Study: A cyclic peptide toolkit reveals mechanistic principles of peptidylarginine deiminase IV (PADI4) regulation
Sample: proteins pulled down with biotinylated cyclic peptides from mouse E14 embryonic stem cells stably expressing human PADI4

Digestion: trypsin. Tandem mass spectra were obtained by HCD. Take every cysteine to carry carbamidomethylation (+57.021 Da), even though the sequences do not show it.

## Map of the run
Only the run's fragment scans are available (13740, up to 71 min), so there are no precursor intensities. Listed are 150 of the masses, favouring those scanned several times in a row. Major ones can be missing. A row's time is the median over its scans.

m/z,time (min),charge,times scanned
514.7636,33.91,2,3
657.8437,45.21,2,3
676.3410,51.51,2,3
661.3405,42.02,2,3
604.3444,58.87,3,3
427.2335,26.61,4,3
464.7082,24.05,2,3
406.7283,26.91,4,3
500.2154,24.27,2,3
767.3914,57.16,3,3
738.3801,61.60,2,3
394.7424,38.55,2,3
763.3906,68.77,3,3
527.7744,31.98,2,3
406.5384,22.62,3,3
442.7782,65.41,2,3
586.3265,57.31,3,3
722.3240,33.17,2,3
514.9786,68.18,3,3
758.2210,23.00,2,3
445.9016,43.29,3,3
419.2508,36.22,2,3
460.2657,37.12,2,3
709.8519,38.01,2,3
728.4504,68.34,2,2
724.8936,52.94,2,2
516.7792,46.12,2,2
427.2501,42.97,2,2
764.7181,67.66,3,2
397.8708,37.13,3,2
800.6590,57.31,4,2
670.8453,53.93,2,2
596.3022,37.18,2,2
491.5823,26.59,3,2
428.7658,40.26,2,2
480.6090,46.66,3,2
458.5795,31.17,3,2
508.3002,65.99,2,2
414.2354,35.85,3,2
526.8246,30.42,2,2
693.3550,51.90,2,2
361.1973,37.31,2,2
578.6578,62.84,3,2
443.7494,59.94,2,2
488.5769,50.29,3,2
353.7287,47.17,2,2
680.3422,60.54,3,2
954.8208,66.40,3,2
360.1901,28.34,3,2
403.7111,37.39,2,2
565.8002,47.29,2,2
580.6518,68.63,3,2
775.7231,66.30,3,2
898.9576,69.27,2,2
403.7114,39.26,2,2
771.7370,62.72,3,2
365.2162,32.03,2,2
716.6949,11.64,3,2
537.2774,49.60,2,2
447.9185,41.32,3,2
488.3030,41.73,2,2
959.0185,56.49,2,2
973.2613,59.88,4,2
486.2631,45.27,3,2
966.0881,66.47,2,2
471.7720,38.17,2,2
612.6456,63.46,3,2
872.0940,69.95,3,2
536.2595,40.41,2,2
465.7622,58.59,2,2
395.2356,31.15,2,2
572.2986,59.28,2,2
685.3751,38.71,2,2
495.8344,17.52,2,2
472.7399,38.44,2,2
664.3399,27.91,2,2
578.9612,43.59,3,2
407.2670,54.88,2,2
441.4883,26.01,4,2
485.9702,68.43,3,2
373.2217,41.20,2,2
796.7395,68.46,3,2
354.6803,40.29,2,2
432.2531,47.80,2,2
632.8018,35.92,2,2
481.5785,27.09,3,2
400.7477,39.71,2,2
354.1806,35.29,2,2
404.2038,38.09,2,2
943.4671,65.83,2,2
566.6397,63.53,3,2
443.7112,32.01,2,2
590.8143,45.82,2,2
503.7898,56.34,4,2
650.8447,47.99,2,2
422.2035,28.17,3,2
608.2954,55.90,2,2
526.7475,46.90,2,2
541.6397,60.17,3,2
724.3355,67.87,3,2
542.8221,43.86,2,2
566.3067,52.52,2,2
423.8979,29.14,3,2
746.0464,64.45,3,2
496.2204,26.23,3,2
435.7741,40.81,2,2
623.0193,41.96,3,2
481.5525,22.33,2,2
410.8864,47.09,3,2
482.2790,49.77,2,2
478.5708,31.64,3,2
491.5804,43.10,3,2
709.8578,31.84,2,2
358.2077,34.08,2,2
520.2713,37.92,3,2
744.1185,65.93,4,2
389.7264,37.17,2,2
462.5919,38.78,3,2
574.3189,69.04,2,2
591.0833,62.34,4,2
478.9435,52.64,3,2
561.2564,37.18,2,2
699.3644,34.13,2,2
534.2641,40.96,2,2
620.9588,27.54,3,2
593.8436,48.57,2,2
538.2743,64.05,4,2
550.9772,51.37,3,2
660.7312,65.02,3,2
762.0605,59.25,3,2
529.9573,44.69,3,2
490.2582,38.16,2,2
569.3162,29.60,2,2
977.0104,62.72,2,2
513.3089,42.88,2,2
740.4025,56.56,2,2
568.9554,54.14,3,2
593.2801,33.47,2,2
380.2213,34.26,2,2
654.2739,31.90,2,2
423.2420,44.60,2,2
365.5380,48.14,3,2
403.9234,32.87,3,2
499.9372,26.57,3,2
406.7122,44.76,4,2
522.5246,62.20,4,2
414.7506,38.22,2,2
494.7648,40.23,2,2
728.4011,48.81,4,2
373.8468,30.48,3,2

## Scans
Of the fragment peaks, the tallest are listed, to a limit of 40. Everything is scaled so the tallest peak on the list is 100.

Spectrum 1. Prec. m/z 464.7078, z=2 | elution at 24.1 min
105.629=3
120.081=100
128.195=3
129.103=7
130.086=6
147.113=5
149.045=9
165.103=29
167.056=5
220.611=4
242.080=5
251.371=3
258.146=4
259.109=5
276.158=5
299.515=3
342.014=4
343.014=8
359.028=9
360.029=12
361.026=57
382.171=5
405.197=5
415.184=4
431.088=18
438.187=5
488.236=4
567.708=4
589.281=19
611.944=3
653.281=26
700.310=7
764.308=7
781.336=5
Fragment annotation: imm(F) at 120.081 | y1-H2O at 129.103 | y1-NH3 at 130.086 | y1 at 147.113 | y2-H2O at 258.146 | b2-NH3 at 259.109 | y2 at 276.158 | y6-H2O++ at 382.171 | y3 at 405.197 | y4-CH4SO at 488.236 | y5-CH4SO at 589.281 | y5 at 653.281 | y6-NH3 at 764.308 | y6 at 781.336
Call: FQTM(+15.99)EEK
Assignment confidence: 0.99
Close rivals: none close

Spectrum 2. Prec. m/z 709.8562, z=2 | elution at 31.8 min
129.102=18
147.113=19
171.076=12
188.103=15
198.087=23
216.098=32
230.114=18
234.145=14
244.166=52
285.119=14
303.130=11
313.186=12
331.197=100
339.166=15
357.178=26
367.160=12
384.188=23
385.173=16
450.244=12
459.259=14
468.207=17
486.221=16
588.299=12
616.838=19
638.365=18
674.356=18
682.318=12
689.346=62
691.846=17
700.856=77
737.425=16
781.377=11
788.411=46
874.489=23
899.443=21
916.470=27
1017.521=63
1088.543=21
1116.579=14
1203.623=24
Fragment annotation: y1-H2O at 129.102 | y1 at 147.113 | a2 at 188.103 | b2-H2O at 198.087 | b2 at 216.098 | int(TQ) at 230.114 | y2 at 244.166 | b3-H2O at 285.119 | b3 at 303.130 | y3-H2O at 313.186 | y3 at 331.197 | b4-H2O at 384.188 | b4-NH3 at 385.173 | y4 at 459.259 | b5-NH3 at 486.221 | y5 at 588.299 | y6 at 689.346 | precursor-H2O++ at 700.856 | y7 at 788.411 | y8-NH3 at 899.443 | y8 at 916.470 | y9 at 1017.521 | y11 at 1203.623
Call: QSSVTQVTEQSPK
Assignment confidence: 0.99
Close rivals: none close

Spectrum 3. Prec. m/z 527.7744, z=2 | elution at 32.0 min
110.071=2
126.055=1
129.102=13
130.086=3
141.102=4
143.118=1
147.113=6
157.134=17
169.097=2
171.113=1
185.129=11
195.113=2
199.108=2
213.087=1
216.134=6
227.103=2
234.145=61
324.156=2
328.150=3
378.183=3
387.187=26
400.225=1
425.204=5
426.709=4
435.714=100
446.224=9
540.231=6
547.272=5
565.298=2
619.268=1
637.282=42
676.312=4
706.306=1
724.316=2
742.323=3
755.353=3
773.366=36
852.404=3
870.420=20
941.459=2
Fragment annotation: y1-H2O at 129.102 | y1-NH3 at 130.086 | int(AP-CO) at 141.102 | y1 at 147.113 | a2 at 157.134 | int(AP) at 169.097 | int(TP-CO) at 171.113 | b2 at 185.129 | int(PP) at 195.113 | int(TP) at 199.108 | int(PD) at 213.087 | y2-H2O at 216.134 | int(PE) at 227.103 | y2 at 234.145 | int(PPE) at 324.156 | int(PET) at 328.150 | y7-H2O++ at 378.183 | y7++ at 387.187 | int(PPET) at 425.204 | y8-H2O++ at 426.709 | y8++ at 435.714 | y4 at 446.224 | int(PETPD) at 540.231 | y5 at 547.272 | int(PPETPD) at 637.282 | y6 at 676.312 | y7-H2O at 755.353 | y7 at 773.366 | y8-H2O at 852.404 | y8 at 870.420 | y9 at 941.459
Call: IAPPETPDSK
Assignment confidence: 0.99
Close rivals: none close

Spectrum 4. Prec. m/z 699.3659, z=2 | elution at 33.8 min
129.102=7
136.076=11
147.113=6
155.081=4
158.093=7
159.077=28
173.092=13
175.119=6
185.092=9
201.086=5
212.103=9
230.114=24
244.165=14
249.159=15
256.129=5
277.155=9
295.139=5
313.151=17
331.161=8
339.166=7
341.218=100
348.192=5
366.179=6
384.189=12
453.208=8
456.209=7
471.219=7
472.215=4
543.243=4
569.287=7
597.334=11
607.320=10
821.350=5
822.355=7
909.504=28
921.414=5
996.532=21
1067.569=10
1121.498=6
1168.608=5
Fragment annotation: y1-H2O at 129.102 | y1 at 147.113 | int(AT-H2O) at 155.081 | b2 at 159.077 | int(AT) at 173.092 | int(SP) at 185.092 | int(AE) at 201.086 | b3-H2O at 212.103 | b3 at 230.114 | y2 at 244.165 | int(ASP) at 256.129 | b4-H2O at 313.151 | b4 at 331.161 | y3 at 341.218 | b5-H2O at 384.189 | int(PSAEA) at 456.209 | b6-H2O at 471.219 | y9 at 909.504 | y10 at 996.532 | y11 at 1067.569
Call: TGATASPSAEALPPK
Assignment confidence: 0.99
Close rivals: none close

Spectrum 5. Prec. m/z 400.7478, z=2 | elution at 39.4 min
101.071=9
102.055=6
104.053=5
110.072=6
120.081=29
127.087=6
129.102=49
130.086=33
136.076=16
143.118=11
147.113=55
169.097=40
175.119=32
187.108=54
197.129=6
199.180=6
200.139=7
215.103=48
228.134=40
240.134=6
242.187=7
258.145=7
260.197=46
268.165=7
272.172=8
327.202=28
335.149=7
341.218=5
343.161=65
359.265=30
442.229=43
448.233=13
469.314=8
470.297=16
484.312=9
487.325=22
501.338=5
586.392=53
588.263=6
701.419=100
Fragment annotation: imm(Q) at 101.071 | y1-H2O at 129.102 | y1-NH3 at 130.086 | y1 at 147.113 | a2 at 187.108 | int(VQ-CO) at 200.139 | b2 at 215.103 | int(VQ) at 228.134 | y2-H2O at 242.187 | y2 at 260.197 | int(VQV) at 327.202 | int(QVL) at 341.218 | int(DVQ) at 343.161 | y3 at 359.265 | b4 at 442.229 | y4-H2O at 469.314 | y4-NH3 at 470.297 | y4 at 487.325 | y5 at 586.392 | y6 at 701.419
Call: VDVQVLK
Assignment confidence: 0.99
Close rivals: none close

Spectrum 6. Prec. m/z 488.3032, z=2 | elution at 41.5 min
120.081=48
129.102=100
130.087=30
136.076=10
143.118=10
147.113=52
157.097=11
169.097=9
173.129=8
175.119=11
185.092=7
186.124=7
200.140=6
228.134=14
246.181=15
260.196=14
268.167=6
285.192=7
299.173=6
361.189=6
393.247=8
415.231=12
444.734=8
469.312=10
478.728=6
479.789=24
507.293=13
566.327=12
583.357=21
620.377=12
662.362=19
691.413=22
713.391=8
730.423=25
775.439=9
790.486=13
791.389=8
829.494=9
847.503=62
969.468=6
Fragment annotation: imm(F) at 120.081 | y1-H2O at 129.102 | y1-NH3 at 130.087 | y1 at 147.113 | int(GV) at 157.097 | b2-NH3 at 169.097 | b2 at 186.124 | int(IN-CO) at 200.140 | int(IN) at 228.134 | y2 at 246.181 | b3-NH3 at 268.167 | b3 at 285.192 | int(AIN) at 299.173 | int(NFV) at 361.189 | y3 at 393.247 | b5 at 469.312 | precursor-NH3++ at 479.789 | y4 at 507.293 | b6-NH3 at 566.327 | b6 at 583.357 | y5 at 620.377 | y6 at 691.413 | b7-NH3 at 713.391 | b7 at 730.423 | y7 at 790.486 | b8 at 829.494 | y8 at 847.503
Call: KGVAINFVK
Assignment confidence: 0.99
Close rivals: none close

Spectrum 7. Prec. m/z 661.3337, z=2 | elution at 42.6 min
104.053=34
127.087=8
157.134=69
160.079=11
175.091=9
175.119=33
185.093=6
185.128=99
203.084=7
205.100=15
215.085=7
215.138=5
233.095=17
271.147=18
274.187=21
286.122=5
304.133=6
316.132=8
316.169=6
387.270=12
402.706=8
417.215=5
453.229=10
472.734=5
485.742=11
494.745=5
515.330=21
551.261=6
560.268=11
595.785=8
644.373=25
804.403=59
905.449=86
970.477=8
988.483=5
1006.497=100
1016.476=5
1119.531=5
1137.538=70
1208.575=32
Fragment annotation: imm(M) at 104.053 | a2 at 157.134 | int(AM-CO) at 175.091 | y1 at 175.119 | b2 at 185.128 | int(AM) at 203.084 | int(MT-CO) at 205.100 | int(MT-H2O) at 215.085 | int(MT) at 233.095 | y2 at 274.187 | int(AMT-H2O) at 286.122 | int(AMT) at 304.133 | b3 at 316.169 | y3 at 387.270 | y6++ at 402.706 | b4 at 417.215 | y7++ at 453.229 | y8-H2O++ at 494.745 | y4 at 515.330 | y9-H2O++ at 560.268 | y10-H2O++ at 595.785 | y5 at 644.373 | y6 at 804.403 | y7 at 905.449 | y8-H2O at 988.483 | y8 at 1006.497 | y9-H2O at 1119.531 | y9 at 1137.538 | y10 at 1208.575
Call: IAMTTCEQIVR
Assignment confidence: 0.99
Close rivals: none close

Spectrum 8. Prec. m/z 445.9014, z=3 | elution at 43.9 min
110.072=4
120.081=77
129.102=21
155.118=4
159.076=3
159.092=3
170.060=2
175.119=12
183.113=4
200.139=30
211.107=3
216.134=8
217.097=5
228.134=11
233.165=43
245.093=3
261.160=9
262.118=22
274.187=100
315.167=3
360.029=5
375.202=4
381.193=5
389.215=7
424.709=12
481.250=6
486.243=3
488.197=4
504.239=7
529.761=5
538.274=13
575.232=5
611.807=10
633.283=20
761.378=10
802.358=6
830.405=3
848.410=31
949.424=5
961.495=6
Fragment annotation: imm(F) at 120.081 | y1 at 175.119 | int(NL-CO) at 200.139 | int(SK) at 216.134 | int(NL) at 228.134 | a2 at 233.165 | b2 at 261.160 | int(FN) at 262.118 | y2 at 274.187 | int(NLS) at 315.167 | b3 at 375.202 | y6++ at 381.193 | y3 at 389.215 | y7++ at 424.709 | y8++ at 481.250 | int(KEDD) at 488.197 | y4 at 504.239 | y9-NH3++ at 529.761 | y9++ at 538.274 | y10++ at 611.807 | y5 at 633.283 | y6 at 761.378 | y7-H2O at 830.405 | y7 at 848.410 | y8 at 961.495
Call: LFNLSKEDDVR
Assignment confidence: 0.99
Close rivals: none close

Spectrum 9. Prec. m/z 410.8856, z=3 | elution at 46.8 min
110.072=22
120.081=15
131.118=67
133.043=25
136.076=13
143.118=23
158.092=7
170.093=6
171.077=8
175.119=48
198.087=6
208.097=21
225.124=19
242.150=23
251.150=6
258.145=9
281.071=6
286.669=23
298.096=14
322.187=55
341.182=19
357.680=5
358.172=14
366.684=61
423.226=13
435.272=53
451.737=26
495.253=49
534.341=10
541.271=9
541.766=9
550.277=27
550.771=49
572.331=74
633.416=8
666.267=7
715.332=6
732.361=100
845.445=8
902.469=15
Fragment annotation: imm(H) at 110.072 | imm(F) at 120.081 | imm(C(cam)) at 133.043 | y1-NH3 at 158.092 | y1 at 175.119 | b2-NH3 at 225.124 | b2 at 242.150 | int(HL) at 251.150 | int(SGI) at 258.145 | y4++ at 286.669 | int(CH) at 298.096 | y2 at 322.187 | y5-NH3++ at 358.172 | y5++ at 366.684 | y6++ at 423.226 | y3 at 435.272 | y7++ at 451.737 | y8++ at 495.253 | y9-H2O++ at 550.277 | y9-NH3++ at 550.771 | y4 at 572.331 | y5-NH3 at 715.332 | y5 at 732.361 | y6 at 845.445 | y7 at 902.469
Call: LQSGICHLFR
Assignment confidence: 0.99
Close rivals: none close

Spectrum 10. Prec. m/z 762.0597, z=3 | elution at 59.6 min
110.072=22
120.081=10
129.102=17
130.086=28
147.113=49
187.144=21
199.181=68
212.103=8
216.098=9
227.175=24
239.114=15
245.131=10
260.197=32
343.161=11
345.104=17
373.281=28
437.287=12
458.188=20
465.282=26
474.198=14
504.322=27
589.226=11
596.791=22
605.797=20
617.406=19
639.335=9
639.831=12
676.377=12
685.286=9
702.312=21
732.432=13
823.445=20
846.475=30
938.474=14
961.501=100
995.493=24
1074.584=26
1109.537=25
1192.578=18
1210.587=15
Fragment annotation: imm(H) at 110.072 | imm(F) at 120.081 | y1-H2O at 129.102 | y1-NH3 at 130.086 | y1 at 147.113 | y3++ at 187.144 | a2 at 199.181 | int(PN) at 212.103 | int(NT) at 216.098 | b2 at 227.175 | int(TH) at 239.114 | int(IM) at 245.131 | y2 at 260.197 | int(LDN) at 343.161 | int(DND) at 345.104 | y3 at 373.281 | a4 at 437.287 | int(LDND) at 458.188 | b4 at 465.282 | int(PNFN(+0.98)) at 474.198 | y4 at 504.322 | b11-H2O++ at 596.791 | b11++ at 605.797 | y5 at 617.406 | b6 at 676.377 | y6 at 732.432 | b7 at 823.445 | y7 at 846.475 | b8 at 938.474 | y8 at 961.501 | b9 at 995.493 | y9 at 1074.584 | b10 at 1109.537 | b11-H2O at 1192.578 | b11 at 1210.587
Call: IITHPNFN(+0.98)GNTLDNDIMLIK
Assignment confidence: 0.99
Close rivals: none close

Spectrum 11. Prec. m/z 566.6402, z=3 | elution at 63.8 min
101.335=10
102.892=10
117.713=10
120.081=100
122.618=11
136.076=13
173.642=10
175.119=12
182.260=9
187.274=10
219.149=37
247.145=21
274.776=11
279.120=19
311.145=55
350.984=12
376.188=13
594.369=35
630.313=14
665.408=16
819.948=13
Fragment annotation: imm(F) at 120.081 | imm(Y) at 136.076 | y1 at 175.119 | a2 at 219.149 | b2 at 247.145 | int(FLD) at 376.188 | y5 at 594.369 | y6 at 665.408
Call: VFLDFFTYAPPKPR
Assignment confidence: 0.90
Close rivals: none close

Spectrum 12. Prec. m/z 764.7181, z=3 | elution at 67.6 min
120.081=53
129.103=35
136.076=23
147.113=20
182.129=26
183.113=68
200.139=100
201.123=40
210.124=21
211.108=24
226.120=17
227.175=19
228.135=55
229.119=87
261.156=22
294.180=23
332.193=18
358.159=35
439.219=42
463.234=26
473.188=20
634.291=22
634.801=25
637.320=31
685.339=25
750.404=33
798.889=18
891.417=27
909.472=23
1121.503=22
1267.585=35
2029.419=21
Fragment annotation: imm(F) at 120.081 | y1-H2O at 129.103 | y1 at 147.113 | a2 at 200.139 | int(LD-CO) at 201.123 | b2-H2O at 210.124 | b2-NH3 at 211.108 | b2 at 228.135 | int(LD) at 229.119 | y2 at 261.156 | y3 at 332.193 | int(DLE) at 358.159 | b4-NH3 at 439.219 | y4 at 463.234 | int(DLED) at 473.188 | y11++ at 634.291 | y8 at 891.417 | y11 at 1267.585
Call: QVLDLEDLVFTQGSHFMANK
Assignment confidence: 0.90
Close rivals: none close

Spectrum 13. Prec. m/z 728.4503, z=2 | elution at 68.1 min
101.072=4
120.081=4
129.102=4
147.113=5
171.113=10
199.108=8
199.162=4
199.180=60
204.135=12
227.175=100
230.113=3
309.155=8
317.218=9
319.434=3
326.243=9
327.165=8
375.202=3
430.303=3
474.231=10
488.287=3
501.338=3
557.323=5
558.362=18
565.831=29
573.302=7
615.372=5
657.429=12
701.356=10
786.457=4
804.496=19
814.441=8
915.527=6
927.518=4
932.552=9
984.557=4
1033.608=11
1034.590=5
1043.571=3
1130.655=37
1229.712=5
Fragment annotation: imm(Q) at 101.072 | imm(F) at 120.081 | y1-H2O at 129.102 | y1 at 147.113 | int(IG) at 171.113 | int(PT) at 199.108 | a2 at 199.180 | y2 at 204.135 | b2 at 227.175 | int(TQ) at 230.113 | int(PTQ-H2O) at 309.155 | y3 at 317.218 | b3 at 326.243 | int(PTQ) at 327.165 | int(QFV) at 375.202 | y4 at 430.303 | int(PTQF) at 474.231 | y5 at 501.338 | y11-NH3++ at 557.323 | y6 at 558.362 | y11++ at 565.831 | int(PTQFV) at 573.302 | y12++ at 615.372 | y7 at 657.429 | y8 at 804.496 | y9-NH3 at 915.527 | y9 at 932.552 | y10 at 1033.608 | y11 at 1130.655 | y12 at 1229.712
Call: ILVPTQFVGAIIGK
Assignment confidence: 0.50
Close rivals: LLVPTQFVGAIIGK - 0.50
The sequence fits with Ile and with Leu.

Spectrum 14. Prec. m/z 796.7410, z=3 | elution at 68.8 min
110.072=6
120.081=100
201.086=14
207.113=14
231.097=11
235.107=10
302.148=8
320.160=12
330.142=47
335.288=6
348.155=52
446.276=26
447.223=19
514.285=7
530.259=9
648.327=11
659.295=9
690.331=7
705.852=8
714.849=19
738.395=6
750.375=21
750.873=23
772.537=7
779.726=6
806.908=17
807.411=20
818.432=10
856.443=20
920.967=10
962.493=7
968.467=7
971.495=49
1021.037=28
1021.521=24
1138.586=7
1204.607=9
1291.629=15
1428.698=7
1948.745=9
Fragment annotation: imm(H) at 110.072 | imm(F) at 120.081 | b2 at 201.086 | int(SF-CO) at 207.113 | int(TE) at 231.097 | int(SF) at 235.107 | a3 at 320.160 | b3-H2O at 330.142 | b3 at 348.155 | y4 at 446.276 | b4 at 447.223 | b5-H2O at 530.259 | b6-H2O at 659.295 | y6 at 690.331 | y13-H2O++ at 705.852 | y13++ at 714.849 | y14++ at 750.375 | y14++ isotope at 750.873 | y15++ at 806.908 | y15++ isotope at 807.411 | y7 at 818.432 | y16++ at 856.443 | y17++ at 920.967 | y18-H2O++ at 962.493 | y18++ at 971.495 | y19++ at 1021.037 | y11 at 1204.607 | y12 at 1291.629 | y13 at 1428.698
Call: (+42.01)-ASFVTEVLAHSGSLEKEDLGTR
Assignment confidence: 0.99
Close rivals: none close

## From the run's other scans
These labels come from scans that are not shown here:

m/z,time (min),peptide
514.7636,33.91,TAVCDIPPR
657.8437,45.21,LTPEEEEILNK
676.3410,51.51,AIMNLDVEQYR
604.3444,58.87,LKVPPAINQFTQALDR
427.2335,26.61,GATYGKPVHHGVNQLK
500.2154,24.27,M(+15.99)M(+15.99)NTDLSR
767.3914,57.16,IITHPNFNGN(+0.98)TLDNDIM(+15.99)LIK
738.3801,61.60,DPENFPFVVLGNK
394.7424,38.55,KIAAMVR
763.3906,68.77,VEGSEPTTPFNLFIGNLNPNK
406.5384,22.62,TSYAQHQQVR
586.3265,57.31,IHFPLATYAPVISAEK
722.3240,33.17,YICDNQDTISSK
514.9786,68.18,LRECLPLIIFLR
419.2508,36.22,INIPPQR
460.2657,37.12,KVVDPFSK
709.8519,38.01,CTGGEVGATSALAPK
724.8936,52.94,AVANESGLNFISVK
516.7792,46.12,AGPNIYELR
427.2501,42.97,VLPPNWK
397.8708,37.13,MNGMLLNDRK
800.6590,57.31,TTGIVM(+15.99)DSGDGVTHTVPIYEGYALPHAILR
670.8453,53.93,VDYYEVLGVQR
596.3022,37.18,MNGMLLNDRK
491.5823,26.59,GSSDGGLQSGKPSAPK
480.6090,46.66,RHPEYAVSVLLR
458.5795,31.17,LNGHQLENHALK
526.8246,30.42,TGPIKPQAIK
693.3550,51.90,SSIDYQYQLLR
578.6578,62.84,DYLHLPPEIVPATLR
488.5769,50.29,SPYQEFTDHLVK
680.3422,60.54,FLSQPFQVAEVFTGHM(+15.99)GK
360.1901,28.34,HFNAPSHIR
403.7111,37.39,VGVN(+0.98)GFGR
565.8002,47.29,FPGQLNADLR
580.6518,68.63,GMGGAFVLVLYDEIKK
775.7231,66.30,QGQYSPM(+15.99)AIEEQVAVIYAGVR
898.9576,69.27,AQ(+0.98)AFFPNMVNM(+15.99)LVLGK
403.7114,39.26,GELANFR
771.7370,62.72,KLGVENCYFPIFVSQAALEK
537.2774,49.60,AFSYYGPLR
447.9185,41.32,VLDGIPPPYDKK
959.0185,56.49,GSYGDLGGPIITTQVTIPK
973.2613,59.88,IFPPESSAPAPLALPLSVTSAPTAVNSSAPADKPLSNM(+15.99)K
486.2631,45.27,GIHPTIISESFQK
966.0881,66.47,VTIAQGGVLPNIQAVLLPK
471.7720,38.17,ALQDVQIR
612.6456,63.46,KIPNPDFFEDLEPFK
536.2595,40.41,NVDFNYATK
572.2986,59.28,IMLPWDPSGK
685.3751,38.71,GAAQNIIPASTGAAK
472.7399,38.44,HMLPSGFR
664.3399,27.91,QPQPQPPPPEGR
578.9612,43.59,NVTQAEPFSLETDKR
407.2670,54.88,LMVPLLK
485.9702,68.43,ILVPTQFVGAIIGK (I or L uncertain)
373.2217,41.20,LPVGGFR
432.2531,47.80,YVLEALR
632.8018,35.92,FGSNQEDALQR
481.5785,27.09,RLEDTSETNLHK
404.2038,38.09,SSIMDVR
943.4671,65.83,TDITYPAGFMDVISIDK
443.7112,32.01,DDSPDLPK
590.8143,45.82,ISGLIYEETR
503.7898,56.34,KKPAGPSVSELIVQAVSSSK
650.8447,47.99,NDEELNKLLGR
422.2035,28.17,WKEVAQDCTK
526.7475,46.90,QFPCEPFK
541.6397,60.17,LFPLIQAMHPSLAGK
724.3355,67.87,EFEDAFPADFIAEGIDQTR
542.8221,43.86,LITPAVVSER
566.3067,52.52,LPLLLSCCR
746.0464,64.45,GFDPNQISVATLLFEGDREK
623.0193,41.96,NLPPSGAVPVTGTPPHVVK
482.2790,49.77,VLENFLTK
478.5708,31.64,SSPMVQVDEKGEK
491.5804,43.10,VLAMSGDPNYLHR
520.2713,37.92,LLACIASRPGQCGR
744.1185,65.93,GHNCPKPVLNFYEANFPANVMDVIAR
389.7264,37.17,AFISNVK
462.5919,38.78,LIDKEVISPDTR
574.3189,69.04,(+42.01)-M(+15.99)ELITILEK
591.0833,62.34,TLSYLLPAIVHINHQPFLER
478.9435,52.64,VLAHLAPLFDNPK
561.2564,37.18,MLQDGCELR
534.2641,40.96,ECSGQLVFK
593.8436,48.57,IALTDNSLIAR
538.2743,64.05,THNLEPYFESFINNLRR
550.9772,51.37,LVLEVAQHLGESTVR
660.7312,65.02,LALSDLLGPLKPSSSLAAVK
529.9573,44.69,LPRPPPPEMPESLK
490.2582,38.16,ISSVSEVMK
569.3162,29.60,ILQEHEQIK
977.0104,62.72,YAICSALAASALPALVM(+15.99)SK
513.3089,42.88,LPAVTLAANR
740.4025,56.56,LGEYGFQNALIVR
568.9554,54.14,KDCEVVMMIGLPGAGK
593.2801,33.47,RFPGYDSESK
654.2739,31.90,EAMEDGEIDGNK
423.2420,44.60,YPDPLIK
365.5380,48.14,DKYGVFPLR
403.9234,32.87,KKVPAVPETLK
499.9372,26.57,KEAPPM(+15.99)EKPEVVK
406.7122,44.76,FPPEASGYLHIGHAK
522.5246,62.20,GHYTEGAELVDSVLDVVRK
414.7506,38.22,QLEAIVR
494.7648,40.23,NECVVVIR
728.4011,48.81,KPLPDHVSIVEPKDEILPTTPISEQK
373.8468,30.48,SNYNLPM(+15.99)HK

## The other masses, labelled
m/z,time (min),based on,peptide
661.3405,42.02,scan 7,IAMTTCEQIVR
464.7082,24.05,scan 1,FQTM(+15.99)EEK
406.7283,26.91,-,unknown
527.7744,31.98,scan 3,IAPPETPDSK
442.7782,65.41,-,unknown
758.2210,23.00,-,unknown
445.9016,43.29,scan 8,LFNLSKEDDVR
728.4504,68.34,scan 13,ILVPTQFVGAIIGK (I or L uncertain)
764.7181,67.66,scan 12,QVLDLEDLVFTQGSHFMANK
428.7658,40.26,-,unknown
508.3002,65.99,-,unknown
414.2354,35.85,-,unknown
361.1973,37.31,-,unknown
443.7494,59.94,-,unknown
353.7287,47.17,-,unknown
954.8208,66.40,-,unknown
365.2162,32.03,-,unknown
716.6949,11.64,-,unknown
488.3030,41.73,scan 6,KGVAINFVK
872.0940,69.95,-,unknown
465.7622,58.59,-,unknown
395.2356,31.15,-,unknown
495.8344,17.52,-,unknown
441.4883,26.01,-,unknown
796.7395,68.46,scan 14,(+42.01)-ASFVTEVLAHSGSLEKEDLGTR
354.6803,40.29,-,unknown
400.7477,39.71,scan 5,VDVQVLK
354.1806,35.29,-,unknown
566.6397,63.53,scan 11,VFLDFFTYAPPKPR
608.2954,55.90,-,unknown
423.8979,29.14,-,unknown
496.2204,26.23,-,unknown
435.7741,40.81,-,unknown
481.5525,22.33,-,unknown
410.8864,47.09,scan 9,LQSGICHLFR
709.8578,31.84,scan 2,QSSVTQVTEQSPK
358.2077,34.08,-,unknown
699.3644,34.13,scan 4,TGATASPSAEALPPK
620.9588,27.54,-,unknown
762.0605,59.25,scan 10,IITHPNFN(+0.98)GNTLDNDIMLIK
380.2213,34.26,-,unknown